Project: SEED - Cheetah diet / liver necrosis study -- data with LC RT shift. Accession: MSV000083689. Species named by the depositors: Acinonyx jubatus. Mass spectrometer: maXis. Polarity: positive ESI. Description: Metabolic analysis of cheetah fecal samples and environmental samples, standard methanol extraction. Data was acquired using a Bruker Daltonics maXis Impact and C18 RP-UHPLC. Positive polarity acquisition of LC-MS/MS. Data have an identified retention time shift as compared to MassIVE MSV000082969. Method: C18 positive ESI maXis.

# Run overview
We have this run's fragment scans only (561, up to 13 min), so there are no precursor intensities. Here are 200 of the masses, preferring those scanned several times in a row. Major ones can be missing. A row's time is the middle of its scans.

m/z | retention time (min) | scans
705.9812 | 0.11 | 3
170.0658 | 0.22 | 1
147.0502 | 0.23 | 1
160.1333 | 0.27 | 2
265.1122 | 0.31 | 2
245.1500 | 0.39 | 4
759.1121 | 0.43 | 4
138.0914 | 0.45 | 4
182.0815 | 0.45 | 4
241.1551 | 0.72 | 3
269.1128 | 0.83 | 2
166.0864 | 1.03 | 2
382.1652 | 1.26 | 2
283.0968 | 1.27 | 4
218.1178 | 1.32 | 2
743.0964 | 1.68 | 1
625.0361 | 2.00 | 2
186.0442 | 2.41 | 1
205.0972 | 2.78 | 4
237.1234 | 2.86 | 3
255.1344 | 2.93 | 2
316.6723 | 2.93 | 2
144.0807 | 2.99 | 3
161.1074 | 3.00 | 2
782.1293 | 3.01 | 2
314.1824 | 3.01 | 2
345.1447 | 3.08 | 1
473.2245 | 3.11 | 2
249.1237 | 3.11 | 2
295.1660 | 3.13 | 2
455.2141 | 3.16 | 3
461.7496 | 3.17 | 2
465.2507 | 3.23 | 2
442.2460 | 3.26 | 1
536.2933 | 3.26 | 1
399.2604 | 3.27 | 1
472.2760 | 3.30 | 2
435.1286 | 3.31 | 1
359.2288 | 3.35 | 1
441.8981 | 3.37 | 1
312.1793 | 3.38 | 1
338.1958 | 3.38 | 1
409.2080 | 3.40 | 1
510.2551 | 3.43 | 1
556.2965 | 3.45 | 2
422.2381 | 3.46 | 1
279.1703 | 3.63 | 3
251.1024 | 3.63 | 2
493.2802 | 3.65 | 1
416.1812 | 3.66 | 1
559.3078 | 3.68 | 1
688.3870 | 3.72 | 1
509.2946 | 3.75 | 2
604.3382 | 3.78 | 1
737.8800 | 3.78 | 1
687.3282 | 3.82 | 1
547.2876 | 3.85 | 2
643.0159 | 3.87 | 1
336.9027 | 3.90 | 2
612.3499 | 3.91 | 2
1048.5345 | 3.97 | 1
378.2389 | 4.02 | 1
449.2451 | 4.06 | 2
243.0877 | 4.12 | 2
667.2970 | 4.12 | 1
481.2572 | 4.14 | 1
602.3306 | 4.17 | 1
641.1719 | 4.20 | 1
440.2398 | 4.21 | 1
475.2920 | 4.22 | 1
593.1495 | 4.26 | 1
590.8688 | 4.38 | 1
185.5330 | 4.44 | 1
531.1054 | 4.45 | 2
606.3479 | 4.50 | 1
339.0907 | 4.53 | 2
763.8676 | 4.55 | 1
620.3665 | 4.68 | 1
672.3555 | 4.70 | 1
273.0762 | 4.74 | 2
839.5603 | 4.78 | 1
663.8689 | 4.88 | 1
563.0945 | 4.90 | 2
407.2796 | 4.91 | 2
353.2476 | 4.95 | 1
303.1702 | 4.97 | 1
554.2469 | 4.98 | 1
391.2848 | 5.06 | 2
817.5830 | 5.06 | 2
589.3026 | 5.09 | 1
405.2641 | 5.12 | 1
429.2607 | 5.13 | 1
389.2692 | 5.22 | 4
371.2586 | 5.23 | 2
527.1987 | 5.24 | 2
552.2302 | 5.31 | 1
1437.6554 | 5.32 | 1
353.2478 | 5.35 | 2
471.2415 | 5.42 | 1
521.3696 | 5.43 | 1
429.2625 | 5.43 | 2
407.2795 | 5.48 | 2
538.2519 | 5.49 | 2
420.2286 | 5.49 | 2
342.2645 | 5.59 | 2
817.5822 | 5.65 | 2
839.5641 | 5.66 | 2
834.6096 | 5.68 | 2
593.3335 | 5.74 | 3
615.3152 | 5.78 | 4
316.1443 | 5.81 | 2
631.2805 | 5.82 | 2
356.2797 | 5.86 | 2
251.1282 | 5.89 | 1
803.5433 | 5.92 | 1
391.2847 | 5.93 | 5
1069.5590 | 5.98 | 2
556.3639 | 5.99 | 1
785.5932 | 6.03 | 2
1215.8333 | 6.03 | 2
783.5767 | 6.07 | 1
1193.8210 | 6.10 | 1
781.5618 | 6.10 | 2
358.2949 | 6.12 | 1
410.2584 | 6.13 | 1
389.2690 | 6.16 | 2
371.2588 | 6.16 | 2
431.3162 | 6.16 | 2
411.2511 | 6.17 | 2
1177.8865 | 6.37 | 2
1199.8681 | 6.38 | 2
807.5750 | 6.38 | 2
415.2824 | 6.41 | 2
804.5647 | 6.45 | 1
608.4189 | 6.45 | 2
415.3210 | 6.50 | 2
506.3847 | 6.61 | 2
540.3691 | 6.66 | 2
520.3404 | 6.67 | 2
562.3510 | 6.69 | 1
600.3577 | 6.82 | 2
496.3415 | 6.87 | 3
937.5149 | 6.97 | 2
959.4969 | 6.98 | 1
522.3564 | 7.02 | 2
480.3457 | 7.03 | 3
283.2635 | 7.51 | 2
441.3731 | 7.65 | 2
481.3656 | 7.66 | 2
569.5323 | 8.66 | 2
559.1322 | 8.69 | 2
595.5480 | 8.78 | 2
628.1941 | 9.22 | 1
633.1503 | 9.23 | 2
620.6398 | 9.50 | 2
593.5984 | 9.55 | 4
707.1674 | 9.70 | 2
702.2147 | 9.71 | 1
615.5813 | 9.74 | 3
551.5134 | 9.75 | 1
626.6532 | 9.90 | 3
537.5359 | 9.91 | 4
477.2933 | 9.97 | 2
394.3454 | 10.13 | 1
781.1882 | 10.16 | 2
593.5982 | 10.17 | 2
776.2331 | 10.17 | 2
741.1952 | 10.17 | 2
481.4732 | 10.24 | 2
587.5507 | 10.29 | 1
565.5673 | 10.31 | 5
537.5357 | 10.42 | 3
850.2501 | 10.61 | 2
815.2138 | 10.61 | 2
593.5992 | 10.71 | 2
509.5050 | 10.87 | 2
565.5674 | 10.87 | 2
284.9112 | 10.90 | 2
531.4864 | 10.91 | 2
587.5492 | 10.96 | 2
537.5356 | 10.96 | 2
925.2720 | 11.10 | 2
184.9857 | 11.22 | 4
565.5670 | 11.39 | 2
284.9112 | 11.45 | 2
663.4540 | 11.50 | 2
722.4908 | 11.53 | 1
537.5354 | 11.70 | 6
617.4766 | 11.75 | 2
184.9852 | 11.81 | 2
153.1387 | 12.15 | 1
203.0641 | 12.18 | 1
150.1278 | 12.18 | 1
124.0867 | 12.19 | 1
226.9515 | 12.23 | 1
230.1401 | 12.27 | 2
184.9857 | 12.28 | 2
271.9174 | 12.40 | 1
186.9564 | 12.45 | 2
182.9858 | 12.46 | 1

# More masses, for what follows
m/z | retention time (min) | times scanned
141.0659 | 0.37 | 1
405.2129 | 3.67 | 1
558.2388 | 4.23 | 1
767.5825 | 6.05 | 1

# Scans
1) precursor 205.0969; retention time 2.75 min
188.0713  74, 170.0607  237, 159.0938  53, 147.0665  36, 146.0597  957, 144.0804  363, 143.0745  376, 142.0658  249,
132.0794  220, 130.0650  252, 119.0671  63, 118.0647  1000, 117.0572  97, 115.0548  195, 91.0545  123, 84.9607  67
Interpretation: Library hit: Tryptophan; C11H12N2O2; [M+H]+; NC(Cc1c[nH]c2ccccc12)C(=O)O.
Peaks:
91.0545 C7H7+
115.0548 C9H7+ (C2H6N2O2 lost)
118.0647 C8H8N+ from *c1c[nH]c2ccccc12
130.0650 C9H8N+ indolylmethyl (quinolinium)
142.0658 C10H8N+ (CH5NO2 lost)
144.0804 C10H10N+ (CH3NO2 lost)
146.0597 C9H8NO+ (C2H5NO lost)
170.0607 C11H8NO+ (H2O + NH3 lost)
188.0713 C11H10NO2+ (NH3 lost)

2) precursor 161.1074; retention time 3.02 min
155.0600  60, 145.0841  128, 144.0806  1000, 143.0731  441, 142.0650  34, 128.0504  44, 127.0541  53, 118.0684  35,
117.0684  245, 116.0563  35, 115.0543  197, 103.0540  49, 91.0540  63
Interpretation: [M+H]+ of C10H12N2, probably Tryptamine, NCCc1c[nH]c2ccccc12. Confidence 0.83. Likely class: Indoles and derivatives.
Peaks:
91.0540 C7H7+ (C3H6N2 lost)
103.0540 C8H7+ (C2H6N2 lost)
115.0543 C9H7+ (CH6N2 lost)
143.0731 C10H9N+•
144.0806 C10H10N+ (NH3 lost)
Candidates for C10H12N2 [M+H]+, with the chance of each:
0.83 Tryptamine, NCCc1c[nH]c2ccccc12
0.17 something else

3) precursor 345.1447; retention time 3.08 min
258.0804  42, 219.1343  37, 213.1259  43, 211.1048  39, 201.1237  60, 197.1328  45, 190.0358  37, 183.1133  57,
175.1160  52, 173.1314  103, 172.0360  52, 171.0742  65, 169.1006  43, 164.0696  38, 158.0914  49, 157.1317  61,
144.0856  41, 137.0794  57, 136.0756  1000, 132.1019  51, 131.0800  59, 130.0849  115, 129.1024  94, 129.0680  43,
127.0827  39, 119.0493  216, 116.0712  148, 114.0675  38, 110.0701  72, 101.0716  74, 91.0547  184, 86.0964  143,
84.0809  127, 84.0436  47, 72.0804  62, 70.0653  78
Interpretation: Likely Tyr-Tyr, NC(Cc1ccc(O)cc1)C(=O)NC(Cc1ccc(O)cc1)C(=O)O or a close isomer (C18H20N2O5, [M+H]+). Confidence 0.84. Likely class: Carboxylic acids and derivatives.
Peaks:
70.0653 C4H8N+
72.0804 C4H10N+
84.0436 C4H6NO+
84.0809 C5H10N+
86.0964 C5H12N+
91.0547 C7H7+
101.0716 C4H9N2O+
116.0712 C5H10NO2+
119.0493 C8H7O+
129.1024 C6H13N2O+
132.1019 C6H14NO2+
136.0756 C8H10NO+
169.1006 C13H13+
183.1133 C9H15N2O2+
197.1328 C15H17+
Candidates for C18H20N2O5 [M+H]+, with the chance of each:
0.40 Tyr-Tyr, NC(Cc1ccc(O)cc1)C(=O)NC(Cc1ccc(O)cc1)C(=O)O
0.12 NC(Cc1ccc(O)cc1)C(=O)OC(=O)C(N)Cc1ccc(O)cc1
0.04 NC(Cc1ccc(OC(=O)C(N)Cc2ccc(O)cc2)cc1)C(=O)O
0.44 something else

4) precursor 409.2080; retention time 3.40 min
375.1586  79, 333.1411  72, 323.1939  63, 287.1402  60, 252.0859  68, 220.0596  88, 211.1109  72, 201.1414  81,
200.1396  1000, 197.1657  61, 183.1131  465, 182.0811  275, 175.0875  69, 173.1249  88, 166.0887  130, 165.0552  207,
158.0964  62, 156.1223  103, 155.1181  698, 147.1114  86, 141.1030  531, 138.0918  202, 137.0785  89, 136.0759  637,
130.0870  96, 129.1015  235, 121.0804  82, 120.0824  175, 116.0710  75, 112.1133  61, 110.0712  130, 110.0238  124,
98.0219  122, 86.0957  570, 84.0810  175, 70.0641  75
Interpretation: Tentatively Asn-Leu-Tyr, CC(C)CC(NC(=O)C(N)CC(N)=O)C(=O)NC(Cc1ccc(O)cc1)C(=O)O or a related isomer (C19H28N4O6, [M+H]+). Confidence 0.52. Likely class: Polypeptides.
Peaks:
84.0810 C5H10N+
86.0957 C5H12N+
110.0238 C5H4NO2+
110.0712 C5H8N3+
116.0710 C5H10NO2+
129.1015 C6H13N2O+
130.0870 C6H12NO2+
136.0759 C8H10NO+
138.0918 C8H12NO+
141.1030 C7H13N2O+
155.1181 C8H15N2O+
158.0964 C11H12N+
165.0552 C9H9O3+
175.0875 C10H11N2O+
182.0811 C9H12NO3+
183.1131 C9H15N2O2+
197.1657 C11H21N2O+
200.1396 C9H18N3O2+
211.1109 C15H15O+
220.0596 C11H10NO4+
252.0859 C12H14NO5+
Candidates for C19H28N4O6 [M+H]+, with the chance of each:
0.42 Asn-Leu-Tyr, CC(C)CC(NC(=O)C(N)CC(N)=O)C(=O)NC(Cc1ccc(O)cc1)C(=O)O
0.10 Asn-Ile-Tyr, CCC(C)C(NC(=O)C(N)CC(N)=O)C(=O)NC(Cc1ccc(O)cc1)C(=O)O
0.48 something else

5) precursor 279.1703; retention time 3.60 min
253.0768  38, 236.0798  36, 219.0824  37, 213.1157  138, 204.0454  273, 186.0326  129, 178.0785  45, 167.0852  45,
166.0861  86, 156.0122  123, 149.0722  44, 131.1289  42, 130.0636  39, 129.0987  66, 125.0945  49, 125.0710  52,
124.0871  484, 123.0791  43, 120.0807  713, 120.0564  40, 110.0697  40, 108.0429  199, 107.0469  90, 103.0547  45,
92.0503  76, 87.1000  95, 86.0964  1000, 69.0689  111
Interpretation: Tentatively H-Ile-Phe, CCC(C)C(N)C(=O)NC(Cc1ccccc1)C(=O)O or a related isomer (C15H22N2O3, [M+H]+). Confidence 0.56.
Peaks:
69.0689 C5H9+
86.0964 C5H12N+
92.0503 C6H6N+
103.0547 C8H7+
120.0807 C8H10N+
125.0710 C6H9N2O+
166.0861 C9H12NO2+
167.0852 C13H11+
213.1157 C14H15NO+•
Candidates for C15H22N2O3 [M+H]+, with the chance of each:
0.26 H-Ile-Phe, CCC(C)C(N)C(=O)NC(Cc1ccccc1)C(=O)O
0.07 H-Leu-Phe-OH, CC(C)CC(N)C(=O)NC(Cc1ccccc1)C(=O)O
0.67 something else

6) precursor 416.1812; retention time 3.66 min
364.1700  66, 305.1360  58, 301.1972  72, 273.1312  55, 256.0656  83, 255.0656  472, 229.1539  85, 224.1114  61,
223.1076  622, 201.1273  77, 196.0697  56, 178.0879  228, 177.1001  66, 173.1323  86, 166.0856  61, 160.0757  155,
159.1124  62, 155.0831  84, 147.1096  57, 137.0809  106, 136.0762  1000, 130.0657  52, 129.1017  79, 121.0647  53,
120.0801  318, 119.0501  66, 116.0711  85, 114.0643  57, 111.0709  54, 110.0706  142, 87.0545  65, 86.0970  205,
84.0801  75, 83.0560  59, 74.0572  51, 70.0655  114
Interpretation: Tentatively Ser-Tyr-Phe, NC(CO)C(=O)NC(Cc1ccc(O)cc1)C(=O)NC(Cc1ccccc1)C(=O)O or a related isomer (C21H25N3O6, [M+H]+). Confidence 0.52.
Peaks:
70.0655 C4H8N+
84.0801 C5H10N+
86.0970 C5H12N+
87.0545 C3H7N2O+
110.0706 C5H8N3+
116.0711 C5H10NO2+
119.0501 C8H7O+
120.0801 C8H10N+
121.0647 C8H9O+
129.1017 C6H13N2O+
130.0657 C9H8N+
136.0762 C8H10NO+
159.1124 C7H15N2O2+
160.0757 C10H10NO+
166.0856 C9H12NO2+
173.1323 C13H17+
201.1273 C14H17O+
223.1076 C11H15N2O3+
229.1539 C11H21N2O3+
255.0656 C15H11O4+
Candidates for C21H25N3O6 [M+H]+, with the chance of each:
0.37 Ser-Tyr-Phe, NC(CO)C(=O)NC(Cc1ccc(O)cc1)C(=O)NC(Cc1ccccc1)C(=O)O
0.63 something else

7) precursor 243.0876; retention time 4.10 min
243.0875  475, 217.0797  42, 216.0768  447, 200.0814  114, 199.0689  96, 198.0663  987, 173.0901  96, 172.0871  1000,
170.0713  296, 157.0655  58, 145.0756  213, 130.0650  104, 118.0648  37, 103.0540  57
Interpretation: C12H10N4O2, seen as [M+H]+. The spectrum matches lumichrome, Oc1nc(O)c2nc3cc(C)c(C)cc3nc2n1 (MSI level 2). (Organoheterocyclic compounds > Pteridines and derivatives).
Peaks:
103.0540 C8H7+
118.0648 C8H8N+
130.0650 C9H8N+
145.0756 C9H9N2+ (C3H2N2O2 lost)
170.0713 C10H8N3+ (C2H3NO2 lost)
172.0871 C10H10N3+ (C2HNO2 lost)
198.0663 C11H8N3O+ (CH3NO lost)
200.0814 C11H10N3O+ (HNCO lost)
216.0768 C11H10N3O2+ (HCN lost)
243.0875 precursor

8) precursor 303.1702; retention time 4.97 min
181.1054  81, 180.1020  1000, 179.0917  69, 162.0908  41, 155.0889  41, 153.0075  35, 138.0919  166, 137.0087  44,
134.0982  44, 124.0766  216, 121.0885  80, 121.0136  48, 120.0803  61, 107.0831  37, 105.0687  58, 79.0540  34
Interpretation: Tentatively CCC1=C(C)C(=O)NC1=Cc1[nH]c(C)c(CCC(=O)O)c1C or a related isomer (C17H22N2O3, [M+H]+). Confidence 0.51. Likely class: Tetrapyrroles and derivatives. A better scan would help confirm this.
Peaks:
120.0803 C8H10N+
124.0766 C7H10NO+
138.0919 C8H12NO+
162.0908 C10H12NO+
180.1020 C10H14NO2+
Candidates for C17H22N2O3 [M+H]+, with the chance of each:
0.18 CCC1=C(C)C(=O)NC1=Cc1[nH]c(C)c(CCC(=O)O)c1C
0.04 CCC1=C(CC)C(=Cc2[nH]cc(CCC(=O)O)c2C)NC1=O
0.03 CCC1=C(C)C(=O)NC1=Cc1cc(C)c(CCCC(=O)O)[nH]1
0.75 something else

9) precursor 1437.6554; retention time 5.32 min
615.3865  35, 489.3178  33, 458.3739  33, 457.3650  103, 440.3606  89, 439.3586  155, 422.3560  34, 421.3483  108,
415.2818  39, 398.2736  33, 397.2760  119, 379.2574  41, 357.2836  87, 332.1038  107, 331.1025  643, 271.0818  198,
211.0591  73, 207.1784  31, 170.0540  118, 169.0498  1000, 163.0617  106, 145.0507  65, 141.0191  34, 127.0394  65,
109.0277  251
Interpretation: C67H104O33, [M+H]+: soyasaponin Ab or an isomer (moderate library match). CC(=O)OCC1OC(OC2C(O)COC(OC3C(O)C(C)(C)CC4C5=CCC6C7(C)CCC(OC8OC(C(=O)O)C(O)C(O)C8OC8OC(CO)C(O)C(O)C8OC8OC(CO)C(O)C(O)C8O)C(C)(CO)C7CCC6(C)C5(C)CCC43C)C2O)C(OC(C)=O)C(OC(C)=O)C1OC(C)=O

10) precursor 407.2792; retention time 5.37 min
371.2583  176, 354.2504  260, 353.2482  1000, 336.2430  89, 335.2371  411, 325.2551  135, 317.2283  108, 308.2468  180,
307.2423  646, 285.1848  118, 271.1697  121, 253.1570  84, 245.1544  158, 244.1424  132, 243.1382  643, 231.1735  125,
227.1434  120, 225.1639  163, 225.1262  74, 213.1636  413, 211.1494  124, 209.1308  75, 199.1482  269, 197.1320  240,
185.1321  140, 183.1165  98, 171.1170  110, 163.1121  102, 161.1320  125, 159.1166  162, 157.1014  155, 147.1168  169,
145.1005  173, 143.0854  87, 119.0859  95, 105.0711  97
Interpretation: C24H38O5, seen as [M+H]+. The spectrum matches 3-alpha-7-beta-12-keto, CC(CCC(=O)O)C1CCC2C3C(O)CC4CC(O)CCC4(C)C3CC(=O)C12C (MSI level 2). Regioisomers cannot be ruled out by MS2. Compound class: Lipids and lipid-like molecules > Steroids and steroid derivatives.
Peaks:
119.0859 C9H11+
143.0854 C11H11+
145.1005 C11H13+
147.1168 C11H15+
157.1014 C12H13+
159.1166 C12H15+
161.1320 C12H17+
163.1121 C11H15O+
171.1170 C13H15+
183.1165 C14H15+
185.1321 C14H17+
197.1320 C15H17+
199.1482 C15H19+
213.1636 C16H21+
231.1735 C16H23O+
245.1544 C16H21O2+
307.2423 C23H31+
335.2371 C24H31O+
353.2482 C24H33O2+ (3 H2O lost)
371.2583 C24H35O3+ (2 H2O lost)

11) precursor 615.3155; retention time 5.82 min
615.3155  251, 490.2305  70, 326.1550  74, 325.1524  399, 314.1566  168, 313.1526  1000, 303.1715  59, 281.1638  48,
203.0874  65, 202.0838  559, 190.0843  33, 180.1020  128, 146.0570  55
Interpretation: [M+Na]+ of C33H44N4O6, probably Urobilinogen, CCC1=C(C)C(Cc2[nH]c(Cc3[nH]c(CC4NC(=O)C(C)=C4CC)c(C)c3CCC(=O)O)c(CCC(=O)O)c2C)NC1=O. Confidence 0.72. Likely class: Tetrapyrroles and derivatives.
Peaks:
180.1020 C10H14NO2+
202.0838 C10H13NNaO2+
281.1638 C18H21N2O+
303.1715 C20H24NaO+
313.1526 C16H22N2NaO3+
325.1524 C17H22N2NaO3+
490.2305 C26H33N3NaO5+
615.3155 precursor
Candidates for C33H44N4O6 [M+Na]+, with the chance of each:
0.72 Urobilinogen, CCC1=C(C)C(Cc2[nH]c(Cc3[nH]c(CC4NC(=O)C(C)=C4CC)c(C)c3CCC(=O)O)c(CCC(=O)O)c2C)NC1=O
0.08 CCC1=C(C)C(Cc2[nH]c(Cc3[nH]c(CC4NC(=O)C(CC)=C4C)c(C)c3CCC(=O)O)c(CCC(=O)O)c2C)NC1=O
0.20 something else

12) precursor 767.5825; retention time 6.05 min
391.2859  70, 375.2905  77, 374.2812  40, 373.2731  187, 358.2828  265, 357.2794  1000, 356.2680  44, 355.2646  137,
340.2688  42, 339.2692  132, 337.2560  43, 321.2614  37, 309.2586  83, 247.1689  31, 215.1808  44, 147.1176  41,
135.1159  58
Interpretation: Tentatively CC(CCC(=O)OC1CCC2(C)C(C1)CC(O)C1C2CCC2(C)C(C(C)CCC(=O)O)CCC12)C1CCC2C3C(O)CC4CC(O)CCC4(C)C3CCC12C or a related isomer (C48H78O7, [M+H]+). Confidence 0.52. Likely class: Steroids and steroid derivatives.
Peaks:
135.1159 C10H15+
147.1176 C11H15+
309.2586 C23H33+
339.2692 C24H35O+
357.2794 C24H37O2+
373.2731 C24H37O3+
375.2905 C24H39O3+
Candidates for C48H78O7 [M+H]+, with the chance of each:
0.10 CC(CCC(=O)OC1CCC2(C)C(CCC3C2CC(O)C2(C)C(C(C)CCC(=O)O)CCC32)C1)C1CCC2C3CCC4CC(O)CCC4(C)C3CC(O)C12C
0.10 CC(CCC(=O)OC1CCC2(C)C(C1)CC(O)C1C2CCC2(C)C(C(C)CCC(=O)O)CCC12)C1CCC2C3C(O)CC4CC(O)CCC4(C)C3CCC12C
0.04 CC(CCC(=O)O)C1CCC2C3C(O)CC4CC(OC(=O)CCC(C)C5CCC6C7CCC8CC(O)CCC8(C)C7CC(O)C56C)CCC4(C)C3CCC12C
0.03 CC(CCC(=O)OC1CCC2(C)C(CCC3C2CC(O)C2(C)C(C(C)CCC(=O)O)CCC32)C1)C1CCC2C3C(O)CC4CC(O)CCC4(C)C3CCC12C
0.73 something else

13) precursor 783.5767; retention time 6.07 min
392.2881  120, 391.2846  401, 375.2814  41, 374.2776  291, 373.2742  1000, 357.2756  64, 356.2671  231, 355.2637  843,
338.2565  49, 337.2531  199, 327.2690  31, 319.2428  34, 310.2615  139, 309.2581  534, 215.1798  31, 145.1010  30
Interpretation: Tentatively CC(CCC(=O)O)C1CCC2C3C(O)CC4CC(OC(=O)CCC(C)C5CCC6C7C(O)CC8CC(O)CCC8(C)C7CC(O)C56C)CCC4(C)C3CCC12C or a related isomer (C48H78O8, [M+H]+). A better scan would help confirm this. Confidence 0.51.
Peaks:
309.2581 C23H33+
337.2531 C24H33O+
355.2637 C24H35O2+
373.2742 C24H37O3+
391.2846 C24H39O4+
Candidates for C48H78O8 [M+H]+, with the chance of each:
0.27 CC(CCC(=O)O)C1CCC2C3C(O)CC4CC(OC(=O)CCC(C)C5CCC6C7C(O)CC8CC(O)CCC8(C)C7CC(O)C56C)CCC4(C)C3CCC12C
0.07 CC(CCC(=O)OC1CCC2(C)C(C1)CC(O)C1C2CC(O)C2(C)C(C(C)CCC(=O)O)CCC12)C1CCC2C3CCC4CC(O)CCC4(C)C3CC(O)C12C
0.05 CC(CCC(=O)OC1CCC2(C)C(C1)CC(O)C1C2CC(O)C2(C)C(C(C)CCC(=O)O)CCC12)C1CCC2C3C(O)CC4CC(O)CCC4(C)C3CCC12C
0.61 something else

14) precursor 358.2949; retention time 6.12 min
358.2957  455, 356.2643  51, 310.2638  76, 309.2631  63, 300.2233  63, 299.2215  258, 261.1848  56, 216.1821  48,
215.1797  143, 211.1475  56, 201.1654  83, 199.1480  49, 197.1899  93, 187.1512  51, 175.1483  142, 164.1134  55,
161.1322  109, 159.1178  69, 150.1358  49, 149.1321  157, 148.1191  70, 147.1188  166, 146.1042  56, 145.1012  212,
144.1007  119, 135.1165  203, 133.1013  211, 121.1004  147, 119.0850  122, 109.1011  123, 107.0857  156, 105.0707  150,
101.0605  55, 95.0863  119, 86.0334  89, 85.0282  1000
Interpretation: Level 3: CAR 13:0 | C20H39NO4 | [M+H]+.
Peaks:
85.0282 C4H5O2+
95.0863 C7H11+
101.0605 C5H9O2+
105.0707 C8H9+
107.0857 C8H11+
109.1011 C8H13+
119.0850 C9H11+
121.1004 C9H13+
133.1013 C10H13+
135.1165 C10H15+
145.1012 C11H13+
149.1321 C11H17+
159.1178 C12H15+
161.1322 C12H17+
175.1483 C13H19+
197.1899 C13H25O+
299.2215 C17H31O4+ (C3H9N lost)
358.2957 precursor

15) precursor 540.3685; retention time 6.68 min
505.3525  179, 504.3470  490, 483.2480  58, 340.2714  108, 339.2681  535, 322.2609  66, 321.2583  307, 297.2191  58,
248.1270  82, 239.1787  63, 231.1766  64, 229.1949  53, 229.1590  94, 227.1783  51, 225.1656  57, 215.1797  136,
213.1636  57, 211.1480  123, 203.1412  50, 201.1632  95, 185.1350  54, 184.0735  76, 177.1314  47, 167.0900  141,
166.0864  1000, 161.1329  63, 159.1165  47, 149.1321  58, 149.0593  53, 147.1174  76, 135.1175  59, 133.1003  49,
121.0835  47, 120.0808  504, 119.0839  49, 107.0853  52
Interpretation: Phe-DCA, C33H49NO5, [M+H]+, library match (level 2). SMILES CC(CCC(=O)NC(Cc1ccccc1)C(=O)O)C1CCC2C3CCC4CC(O)CCC4(C)C3CC(O)C12C Ambiguous: Phenylalanine conjugated chenodeoxycholic acid (CC(CCC(=O)NC(Cc1ccccc1)C(=O)O)C1CCC2C3C(O)CC4CC(O)CCC4(C)C3CCC12C) fits too.
Peaks:
107.0853 C8H11+
120.0808 C8H10N+
133.1003 C10H13+
135.1175 C10H15+
147.1174 C11H15+
149.0593 C9H9O2+
149.1321 C11H17+
159.1165 C12H15+
161.1329 C12H17+
166.0864 C9H12NO2+
201.1632 C15H21+
211.1480 C16H19+
213.1636 C16H21+
215.1797 C16H23+
229.1590 C16H21O+
229.1949 C17H25+
239.1787 C18H23+
321.2583 C24H33+
339.2681 C24H35O+
504.3470 C33H46NO3+ (2 H2O lost)

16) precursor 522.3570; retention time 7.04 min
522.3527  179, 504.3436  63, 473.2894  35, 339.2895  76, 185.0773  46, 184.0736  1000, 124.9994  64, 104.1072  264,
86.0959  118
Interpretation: Fragments are those of a lysophosphatidylcholine. Mass fits LPC 18:1, C26H52NO7P, as [M+H]+.
Peaks:
86.0959 C5H12N+
104.1072 C5H14NO+
124.9994 C2H6O4P+
184.0736 C5H15NO4P+
339.2895 C21H39O3+
504.3436 C26H51NO6P+ (H2O lost)
522.3527 precursor

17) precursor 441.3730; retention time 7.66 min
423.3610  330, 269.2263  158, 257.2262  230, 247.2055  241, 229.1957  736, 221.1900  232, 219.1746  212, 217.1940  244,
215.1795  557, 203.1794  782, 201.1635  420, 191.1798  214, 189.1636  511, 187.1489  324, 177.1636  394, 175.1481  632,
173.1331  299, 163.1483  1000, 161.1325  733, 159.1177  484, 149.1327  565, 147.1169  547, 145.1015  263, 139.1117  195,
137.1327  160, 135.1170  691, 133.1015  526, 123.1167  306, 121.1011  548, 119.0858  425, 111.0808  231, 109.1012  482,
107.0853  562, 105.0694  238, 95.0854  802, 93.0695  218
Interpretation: Level 2: Soyaspongenol C | C30H48O2 | [M+H]+ | CC1(C)C=CC2(C)CCC3(C)C(=CCC4C5(C)CCC(O)C(C)(CO)C5CCC43C)C2C1 Regioisomers cannot be ruled out by MS2. (Lipids and lipid-like molecules / Prenol lipids).
Peaks:
93.0695 C7H9+
95.0854 C7H11+
105.0694 C8H9+
107.0853 C8H11+
109.1012 C8H13+
111.0808 C7H11O+
119.0858 C9H11+
121.1011 C9H13+
123.1167 C9H15+
133.1015 C10H13+
135.1170 C10H15+
137.1327 C10H17+
145.1015 C11H13+
147.1169 C11H15+
149.1327 C11H17+
159.1177 C12H15+
161.1325 C12H17+
163.1483 C12H19+
173.1331 C13H17+
175.1481 C13H19+
177.1636 C13H21+
187.1489 C14H19+
189.1636 C14H21+
191.1798 C14H23+
201.1635 C15H21+
203.1794 C15H23+
215.1795 C16H23+
219.1746 C15H23O+
221.1900 C15H25O+
229.1957 C17H25+
247.2055 C17H27O+
257.2262 C19H29+
269.2263 C20H29+
423.3610 C30H47O+ (H2O lost)

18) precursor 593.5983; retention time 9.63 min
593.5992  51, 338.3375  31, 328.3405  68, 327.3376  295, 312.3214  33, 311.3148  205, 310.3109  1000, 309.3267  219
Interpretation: Likely CCCCCCCCCCCCCCCCCC(=O)NCCNC(=O)CCCCCCCCCCCCCCCCC or a close isomer (C38H76N2O2, [M+H]+). Confidence 0.75.
Peaks:
309.3267 C20H41N2+
310.3109 C20H40NO+
327.3376 C20H43N2O+
593.5992 precursor

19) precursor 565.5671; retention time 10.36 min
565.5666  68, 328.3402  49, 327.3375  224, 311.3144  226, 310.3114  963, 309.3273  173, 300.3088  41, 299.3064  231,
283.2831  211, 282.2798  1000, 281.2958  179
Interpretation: Likely N-[2-(hexadecanoylamino)ethyl]octadecanamide, CCCCCCCCCCCCCCCCCC(=O)NCCNC(=O)CCCCCCCCCCCCCCC or a close isomer (C36H72N2O2, [M+H]+). Confidence 0.73. Likely class: Fatty Acyls.
Peaks:
281.2958 C18H37N2+
282.2798 C18H36NO+
299.3064 C18H39N2O+
309.3273 C20H41N2+
310.3114 C20H40NO+
327.3375 C20H43N2O+
565.5666 precursor

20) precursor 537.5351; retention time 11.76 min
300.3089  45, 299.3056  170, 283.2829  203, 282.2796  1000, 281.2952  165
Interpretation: Tentatively N-[2-(hexadecanoylamino)ethyl]hexadecanamide, CCCCCCCCCCCCCCCC(=O)NCCNC(=O)CCCCCCCCCCCCCCC or a related isomer (C34H68N2O2, [M+H]+). Confidence 0.68. Likely class: Fatty Acyls.
Peaks:
281.2952 C18H37N2+
282.2796 C18H36NO+
299.3056 C18H39N2O+

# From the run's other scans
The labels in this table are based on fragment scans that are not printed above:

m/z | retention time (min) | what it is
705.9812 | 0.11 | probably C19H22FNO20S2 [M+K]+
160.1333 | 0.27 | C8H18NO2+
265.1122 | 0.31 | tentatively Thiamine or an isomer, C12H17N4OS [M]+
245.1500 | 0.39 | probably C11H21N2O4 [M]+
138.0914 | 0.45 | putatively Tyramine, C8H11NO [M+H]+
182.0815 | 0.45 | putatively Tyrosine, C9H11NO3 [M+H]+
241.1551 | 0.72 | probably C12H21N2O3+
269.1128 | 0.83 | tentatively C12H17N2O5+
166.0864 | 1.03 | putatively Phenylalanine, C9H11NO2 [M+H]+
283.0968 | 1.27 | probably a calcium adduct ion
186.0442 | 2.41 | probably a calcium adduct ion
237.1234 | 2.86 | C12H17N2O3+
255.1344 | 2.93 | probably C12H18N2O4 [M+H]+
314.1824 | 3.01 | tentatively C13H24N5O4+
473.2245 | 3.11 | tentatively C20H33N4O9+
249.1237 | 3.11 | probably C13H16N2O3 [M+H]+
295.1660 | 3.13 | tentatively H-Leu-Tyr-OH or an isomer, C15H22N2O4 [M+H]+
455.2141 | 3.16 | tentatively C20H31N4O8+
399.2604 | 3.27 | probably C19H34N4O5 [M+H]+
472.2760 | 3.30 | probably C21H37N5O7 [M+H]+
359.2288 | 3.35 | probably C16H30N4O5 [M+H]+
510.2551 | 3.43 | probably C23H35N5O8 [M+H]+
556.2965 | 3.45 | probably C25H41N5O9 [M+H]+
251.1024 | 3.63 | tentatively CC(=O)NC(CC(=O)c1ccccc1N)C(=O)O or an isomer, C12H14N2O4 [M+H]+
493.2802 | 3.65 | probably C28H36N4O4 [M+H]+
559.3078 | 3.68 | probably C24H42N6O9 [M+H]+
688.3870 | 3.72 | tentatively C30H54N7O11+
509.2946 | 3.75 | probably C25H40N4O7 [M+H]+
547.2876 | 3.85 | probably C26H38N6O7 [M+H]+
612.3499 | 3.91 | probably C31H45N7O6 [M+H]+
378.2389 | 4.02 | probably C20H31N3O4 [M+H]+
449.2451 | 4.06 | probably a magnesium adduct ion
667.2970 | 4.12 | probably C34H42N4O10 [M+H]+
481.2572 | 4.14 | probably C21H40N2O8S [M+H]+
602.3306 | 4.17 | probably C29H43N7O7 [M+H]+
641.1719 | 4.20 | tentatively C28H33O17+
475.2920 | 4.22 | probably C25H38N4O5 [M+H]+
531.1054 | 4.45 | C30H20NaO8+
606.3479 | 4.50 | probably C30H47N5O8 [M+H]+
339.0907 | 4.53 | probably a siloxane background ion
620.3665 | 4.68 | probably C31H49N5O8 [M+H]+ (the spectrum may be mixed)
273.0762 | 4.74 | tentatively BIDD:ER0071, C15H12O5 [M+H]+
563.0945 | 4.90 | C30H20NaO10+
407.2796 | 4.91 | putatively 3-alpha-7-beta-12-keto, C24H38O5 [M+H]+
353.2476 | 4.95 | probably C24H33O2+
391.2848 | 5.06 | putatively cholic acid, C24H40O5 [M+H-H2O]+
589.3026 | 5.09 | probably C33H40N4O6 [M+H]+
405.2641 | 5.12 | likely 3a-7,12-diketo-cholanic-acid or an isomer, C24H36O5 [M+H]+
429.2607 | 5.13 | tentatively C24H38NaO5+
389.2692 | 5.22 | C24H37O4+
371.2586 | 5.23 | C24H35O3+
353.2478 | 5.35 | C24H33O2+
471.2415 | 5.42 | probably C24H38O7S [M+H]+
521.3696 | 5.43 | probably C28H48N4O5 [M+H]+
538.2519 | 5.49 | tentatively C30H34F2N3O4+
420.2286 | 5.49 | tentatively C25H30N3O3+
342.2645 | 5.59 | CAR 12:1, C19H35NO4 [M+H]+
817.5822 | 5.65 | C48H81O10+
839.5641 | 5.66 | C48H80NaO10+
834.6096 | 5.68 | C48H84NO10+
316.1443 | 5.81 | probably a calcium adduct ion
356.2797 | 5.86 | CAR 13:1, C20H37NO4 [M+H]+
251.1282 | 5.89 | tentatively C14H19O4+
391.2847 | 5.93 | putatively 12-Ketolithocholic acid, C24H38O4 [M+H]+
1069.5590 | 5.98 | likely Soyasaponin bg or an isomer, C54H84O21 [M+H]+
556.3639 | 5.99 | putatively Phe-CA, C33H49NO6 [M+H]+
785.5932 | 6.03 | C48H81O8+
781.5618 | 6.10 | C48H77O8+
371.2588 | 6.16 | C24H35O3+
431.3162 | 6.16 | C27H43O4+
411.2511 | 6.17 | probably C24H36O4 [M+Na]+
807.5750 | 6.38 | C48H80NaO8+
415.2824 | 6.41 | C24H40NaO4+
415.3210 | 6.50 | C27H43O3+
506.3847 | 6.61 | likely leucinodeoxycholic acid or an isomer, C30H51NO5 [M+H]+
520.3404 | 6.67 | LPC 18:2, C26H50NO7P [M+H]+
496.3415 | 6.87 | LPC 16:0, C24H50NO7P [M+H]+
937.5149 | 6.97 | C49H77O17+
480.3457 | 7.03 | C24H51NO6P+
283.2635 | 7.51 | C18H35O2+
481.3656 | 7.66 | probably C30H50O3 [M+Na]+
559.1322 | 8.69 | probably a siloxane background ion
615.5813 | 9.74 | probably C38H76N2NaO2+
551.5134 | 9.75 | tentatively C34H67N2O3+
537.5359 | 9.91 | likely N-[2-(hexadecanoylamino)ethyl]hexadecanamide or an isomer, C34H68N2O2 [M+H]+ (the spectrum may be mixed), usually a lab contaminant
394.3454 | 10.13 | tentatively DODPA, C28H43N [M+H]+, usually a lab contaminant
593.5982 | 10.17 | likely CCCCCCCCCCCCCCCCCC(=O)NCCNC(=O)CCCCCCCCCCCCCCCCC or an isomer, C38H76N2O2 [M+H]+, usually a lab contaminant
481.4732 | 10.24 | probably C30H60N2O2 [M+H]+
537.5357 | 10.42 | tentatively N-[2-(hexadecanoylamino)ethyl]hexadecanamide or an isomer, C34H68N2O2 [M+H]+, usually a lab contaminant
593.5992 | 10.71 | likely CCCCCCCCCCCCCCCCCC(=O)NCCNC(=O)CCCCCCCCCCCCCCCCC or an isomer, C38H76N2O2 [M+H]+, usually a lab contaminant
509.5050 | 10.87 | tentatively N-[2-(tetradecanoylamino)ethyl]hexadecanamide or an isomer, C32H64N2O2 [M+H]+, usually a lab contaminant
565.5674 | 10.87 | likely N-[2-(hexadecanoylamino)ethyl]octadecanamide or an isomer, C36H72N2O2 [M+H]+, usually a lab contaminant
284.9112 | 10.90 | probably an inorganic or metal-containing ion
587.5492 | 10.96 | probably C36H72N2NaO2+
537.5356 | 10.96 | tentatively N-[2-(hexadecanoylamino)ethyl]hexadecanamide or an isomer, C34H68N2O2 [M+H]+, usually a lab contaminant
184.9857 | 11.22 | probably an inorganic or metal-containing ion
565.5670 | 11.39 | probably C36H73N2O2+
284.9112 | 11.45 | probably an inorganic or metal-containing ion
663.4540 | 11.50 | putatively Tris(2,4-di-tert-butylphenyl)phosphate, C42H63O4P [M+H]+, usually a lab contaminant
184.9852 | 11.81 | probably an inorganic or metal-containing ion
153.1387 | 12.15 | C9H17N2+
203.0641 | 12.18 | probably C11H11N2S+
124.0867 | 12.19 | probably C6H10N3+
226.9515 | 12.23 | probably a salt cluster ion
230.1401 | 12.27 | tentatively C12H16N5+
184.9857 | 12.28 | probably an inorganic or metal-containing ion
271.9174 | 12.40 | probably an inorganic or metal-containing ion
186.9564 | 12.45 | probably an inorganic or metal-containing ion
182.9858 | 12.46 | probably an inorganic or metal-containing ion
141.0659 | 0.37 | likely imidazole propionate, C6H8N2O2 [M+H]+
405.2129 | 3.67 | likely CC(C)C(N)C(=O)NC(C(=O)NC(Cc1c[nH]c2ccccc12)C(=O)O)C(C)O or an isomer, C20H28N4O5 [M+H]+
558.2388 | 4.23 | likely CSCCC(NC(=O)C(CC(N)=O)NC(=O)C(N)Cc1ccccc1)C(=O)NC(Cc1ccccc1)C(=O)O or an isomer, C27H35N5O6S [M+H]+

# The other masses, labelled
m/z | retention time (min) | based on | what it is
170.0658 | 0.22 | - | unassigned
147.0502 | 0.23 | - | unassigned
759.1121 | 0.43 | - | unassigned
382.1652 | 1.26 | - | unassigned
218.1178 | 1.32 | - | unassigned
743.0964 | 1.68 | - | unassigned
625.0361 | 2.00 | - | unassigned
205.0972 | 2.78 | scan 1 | putatively Tryptophan, C11H12N2O2 [M+H]+
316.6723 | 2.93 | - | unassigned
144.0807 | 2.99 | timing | probably [M+H-NH3]+ of the molecule that gives 161.1074 (likely Tryptamine)
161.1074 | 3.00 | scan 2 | likely Tryptamine, C10H12N2 [M+H]+
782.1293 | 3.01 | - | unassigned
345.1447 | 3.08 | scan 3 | likely Tyr-Tyr or an isomer, C18H20N2O5 [M+H]+
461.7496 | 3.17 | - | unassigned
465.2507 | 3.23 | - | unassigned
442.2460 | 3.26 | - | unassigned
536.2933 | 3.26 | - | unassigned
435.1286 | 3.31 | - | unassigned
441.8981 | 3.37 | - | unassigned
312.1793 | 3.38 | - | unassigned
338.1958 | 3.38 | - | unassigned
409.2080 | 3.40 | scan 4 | tentatively Asn-Leu-Tyr or an isomer, C19H28N4O6 [M+H]+
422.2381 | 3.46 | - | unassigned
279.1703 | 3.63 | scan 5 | tentatively H-Ile-Phe or an isomer, C15H22N2O3 [M+H]+
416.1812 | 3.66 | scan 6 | tentatively Ser-Tyr-Phe or an isomer, C21H25N3O6 [M+H]+
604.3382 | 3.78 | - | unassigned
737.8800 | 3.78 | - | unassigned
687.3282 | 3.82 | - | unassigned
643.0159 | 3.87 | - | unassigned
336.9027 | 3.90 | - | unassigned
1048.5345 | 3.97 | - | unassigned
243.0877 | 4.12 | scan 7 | putatively lumichrome, C12H10N4O2 [M+H]+
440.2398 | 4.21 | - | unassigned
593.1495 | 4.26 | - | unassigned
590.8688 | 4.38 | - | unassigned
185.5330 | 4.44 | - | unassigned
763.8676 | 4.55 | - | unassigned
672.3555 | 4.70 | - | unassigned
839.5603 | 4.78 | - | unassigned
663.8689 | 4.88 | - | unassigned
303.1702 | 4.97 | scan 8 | tentatively CCC1=C(C)C(=O)NC1=Cc1[nH]c(C)c(CCC(=O)O)c1C or an isomer, C17H22N2O3 [M+H]+
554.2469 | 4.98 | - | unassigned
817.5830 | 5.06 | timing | probably [2M+H]+ of the molecule that gives 391.2848 (putatively cholic acid)
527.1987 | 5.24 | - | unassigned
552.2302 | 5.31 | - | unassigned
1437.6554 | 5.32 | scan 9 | tentatively soyasaponin Ab or an isomer, C67H104O33 [M+H]+
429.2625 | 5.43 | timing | probably [M+Na]+ of the molecule that gives 407.2795 (putatively 3-alpha-7-beta-12-keto)
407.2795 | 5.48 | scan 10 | putatively 3-alpha-7-beta-12-keto, C24H38O5 [M+H]+
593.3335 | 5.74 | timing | probably [M+H]+ of the molecule that gives 615.3152 (likely Urobilinogen)
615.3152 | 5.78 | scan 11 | likely Urobilinogen, C33H44N4O6 [M+Na]+
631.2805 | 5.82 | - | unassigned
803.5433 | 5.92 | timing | probably [2M+Na]+ of the molecule that gives 391.2847 (putatively 12-Ketolithocholic acid)
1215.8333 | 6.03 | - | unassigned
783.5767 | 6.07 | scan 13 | tentatively CC(CCC(=O)O)C1CCC2C3C(O)CC4CC(OC(=O)CCC(C)C5CCC6C7C(O)CC8CC(O)CCC8(C)C7CC(O)C56C)CCC4(C)C3CCC12C or an isomer, C48H78O8 [M+H]+
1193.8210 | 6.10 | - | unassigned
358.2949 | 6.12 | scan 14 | CAR 13:0, C20H39NO4 [M+H]+
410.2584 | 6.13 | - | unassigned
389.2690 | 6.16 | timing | probably [M+H]+ of the molecule that gives 411.2511 (C24H36O4)
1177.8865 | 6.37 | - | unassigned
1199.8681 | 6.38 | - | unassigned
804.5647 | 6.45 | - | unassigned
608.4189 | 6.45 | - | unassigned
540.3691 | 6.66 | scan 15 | putatively Phe-DCA or an isomer, C33H49NO5 [M+H]+
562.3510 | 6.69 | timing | probably [M+Na]+ of the molecule that gives 540.3691 (putatively Phe-DCA or an isomer)
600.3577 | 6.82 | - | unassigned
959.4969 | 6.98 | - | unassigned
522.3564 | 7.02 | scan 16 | LPC 18:1, C26H52NO7P [M+H]+
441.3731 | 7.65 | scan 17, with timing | putatively Soyaspongenol C, C30H48O2 [M+H]+, though it may just be [M+H-H2O]+ of the molecule that gives 481.3656 (C30H50O3)
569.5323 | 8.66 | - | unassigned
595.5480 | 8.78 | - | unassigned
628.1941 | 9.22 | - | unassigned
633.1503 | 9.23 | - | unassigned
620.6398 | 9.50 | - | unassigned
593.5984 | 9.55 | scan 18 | likely CCCCCCCCCCCCCCCCCC(=O)NCCNC(=O)CCCCCCCCCCCCCCCCC or an isomer, C38H76N2O2 [M+H]+, usually a lab contaminant
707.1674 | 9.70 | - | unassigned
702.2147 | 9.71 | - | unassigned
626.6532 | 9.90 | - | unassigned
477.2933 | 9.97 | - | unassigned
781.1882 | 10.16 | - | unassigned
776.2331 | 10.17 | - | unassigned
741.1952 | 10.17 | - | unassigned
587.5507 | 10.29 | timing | probably [M+Na]+ of the molecule that gives 565.5673 (likely N-[2-(hexadecanoylamino)ethyl]octadecanamide or an isomer), usually a lab contaminant
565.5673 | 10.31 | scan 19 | likely N-[2-(hexadecanoylamino)ethyl]octadecanamide or an isomer, C36H72N2O2 [M+H]+, usually a lab contaminant
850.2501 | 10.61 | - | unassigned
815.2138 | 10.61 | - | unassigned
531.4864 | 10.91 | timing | probably [M+Na]+ of the molecule that gives 509.5050 (C32H64N2O2), usually a lab contaminant
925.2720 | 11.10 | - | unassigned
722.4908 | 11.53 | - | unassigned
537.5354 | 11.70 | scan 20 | tentatively N-[2-(hexadecanoylamino)ethyl]hexadecanamide or an isomer, C34H68N2O2 [M+H]+, usually a lab contaminant
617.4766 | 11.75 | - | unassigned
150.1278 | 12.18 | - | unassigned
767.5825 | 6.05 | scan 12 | tentatively CC(CCC(=O)OC1CCC2(C)C(C1)CC(O)C1C2CCC2(C)C(C(C)CCC(=O)O)CCC12)C1CCC2C3C(O)CC4CC(O)CCC4(C)C3CCC12C or an isomer, C48H78O7 [M+H]+

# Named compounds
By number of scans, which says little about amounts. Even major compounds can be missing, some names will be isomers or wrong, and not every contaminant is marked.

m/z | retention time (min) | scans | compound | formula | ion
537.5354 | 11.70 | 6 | tentatively N-[2-(hexadecanoylamino)ethyl]hexadecanamide or an isomer, usually a lab contaminant | C34H68N2O2 | [M+H]+
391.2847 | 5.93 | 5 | putatively 12-Ketolithocholic acid | C24H38O4 | [M+H]+
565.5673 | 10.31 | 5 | likely N-[2-(hexadecanoylamino)ethyl]octadecanamide or an isomer, usually a lab contaminant | C36H72N2O2 | [M+H]+
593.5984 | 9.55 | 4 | likely CCCCCCCCCCCCCCCCCC(=O)NCCNC(=O)CCCCCCCCCCCCCCCCC or an isomer, usually a lab contaminant | C38H76N2O2 | [M+H]+
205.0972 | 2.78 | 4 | putatively Tryptophan | C11H12N2O2 | [M+H]+
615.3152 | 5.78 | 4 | likely Urobilinogen | C33H44N4O6 | [M+Na]+
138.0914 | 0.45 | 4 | putatively Tyramine | C8H11NO | [M+H]+
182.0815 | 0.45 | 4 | putatively Tyrosine | C9H11NO3 | [M+H]+
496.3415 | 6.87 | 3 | LPC 16:0 | C24H50NO7P | [M+H]+
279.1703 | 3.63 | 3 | tentatively H-Ile-Phe or an isomer | C15H22N2O3 | [M+H]+
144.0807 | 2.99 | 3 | likely Tryptamine | C10H12N2 | probably [M+H-NH3]+
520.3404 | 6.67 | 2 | LPC 18:2 | C26H50NO7P | [M+H]+
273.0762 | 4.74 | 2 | tentatively BIDD:ER0071 | C15H12O5 | [M+H]+
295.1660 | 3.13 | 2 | tentatively H-Leu-Tyr-OH or an isomer | C15H22N2O4 | [M+H]+
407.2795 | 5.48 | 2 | putatively 3-alpha-7-beta-12-keto | C24H38O5 | [M+H]+
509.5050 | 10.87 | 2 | tentatively N-[2-(tetradecanoylamino)ethyl]hexadecanamide or an isomer, usually a lab contaminant | C32H64N2O2 | [M+H]+
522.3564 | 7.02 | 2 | LPC 18:1 | C26H52NO7P | [M+H]+
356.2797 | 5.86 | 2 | CAR 13:1 | C20H37NO4 | [M+H]+
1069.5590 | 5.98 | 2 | likely Soyasaponin bg or an isomer | C54H84O21 | [M+H]+
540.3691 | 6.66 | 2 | putatively Phe-DCA or an isomer | C33H49NO5 | [M+H]+
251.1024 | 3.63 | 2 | tentatively CC(=O)NC(CC(=O)c1ccccc1N)C(=O)O or an isomer | C12H14N2O4 | [M+H]+
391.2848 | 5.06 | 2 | putatively cholic acid | C24H40O5 | [M+H-H2O]+
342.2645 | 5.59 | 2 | CAR 12:1 | C19H35NO4 | [M+H]+
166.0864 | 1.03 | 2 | putatively Phenylalanine | C9H11NO2 | [M+H]+
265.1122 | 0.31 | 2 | tentatively Thiamine or an isomer | C12H17N4OS | [M]+
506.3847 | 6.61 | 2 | likely leucinodeoxycholic acid or an isomer | C30H51NO5 | [M+H]+
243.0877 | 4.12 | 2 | putatively lumichrome | C12H10N4O2 | [M+H]+
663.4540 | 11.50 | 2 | putatively Tris(2,4-di-tert-butylphenyl)phosphate, usually a lab contaminant | C42H63O4P | [M+H]+
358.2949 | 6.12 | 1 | CAR 13:0 | C20H39NO4 | [M+H]+
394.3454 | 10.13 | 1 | tentatively DODPA, usually a lab contaminant | C28H43N | [M+H]+
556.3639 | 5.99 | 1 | putatively Phe-CA | C33H49NO6 | [M+H]+
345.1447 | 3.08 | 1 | likely Tyr-Tyr or an isomer | C18H20N2O5 | [M+H]+
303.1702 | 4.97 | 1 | tentatively CCC1=C(C)C(=O)NC1=Cc1[nH]c(C)c(CCC(=O)O)c1C or an isomer | C17H22N2O3 | [M+H]+
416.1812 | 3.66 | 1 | tentatively Ser-Tyr-Phe or an isomer | C21H25N3O6 | [M+H]+
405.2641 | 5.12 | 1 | likely 3a-7,12-diketo-cholanic-acid or an isomer | C24H36O5 | [M+H]+
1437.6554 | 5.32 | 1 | tentatively soyasaponin Ab or an isomer | C67H104O33 | [M+H]+
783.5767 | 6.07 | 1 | tentatively CC(CCC(=O)O)C1CCC2C3C(O)CC4CC(OC(=O)CCC(C)C5CCC6C7C(O)CC8CC(O)CCC8(C)C7CC(O)C56C)CCC4(C)C3CCC12C or an isomer | C48H78O8 | [M+H]+
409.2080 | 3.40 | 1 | tentatively Asn-Leu-Tyr or an isomer | C19H28N4O6 | [M+H]+
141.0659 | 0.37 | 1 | likely imidazole propionate | C6H8N2O2 | [M+H]+
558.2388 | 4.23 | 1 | likely CSCCC(NC(=O)C(CC(N)=O)NC(=O)C(N)Cc1ccccc1)C(=O)NC(Cc1ccccc1)C(=O)O or an isomer | C27H35N5O6S | [M+H]+
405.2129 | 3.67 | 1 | likely CC(C)C(N)C(=O)NC(C(=O)NC(Cc1c[nH]c2ccccc12)C(=O)O)C(C)O or an isomer | C20H28N4O5 | [M+H]+
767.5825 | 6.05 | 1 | tentatively CC(CCC(=O)OC1CCC2(C)C(C1)CC(O)C1C2CCC2(C)C(C(C)CCC(=O)O)CCC12)C1CCC2C3C(O)CC4CC(O)CCC4(C)C3CCC12C or an isomer | C48H78O7 | [M+H]+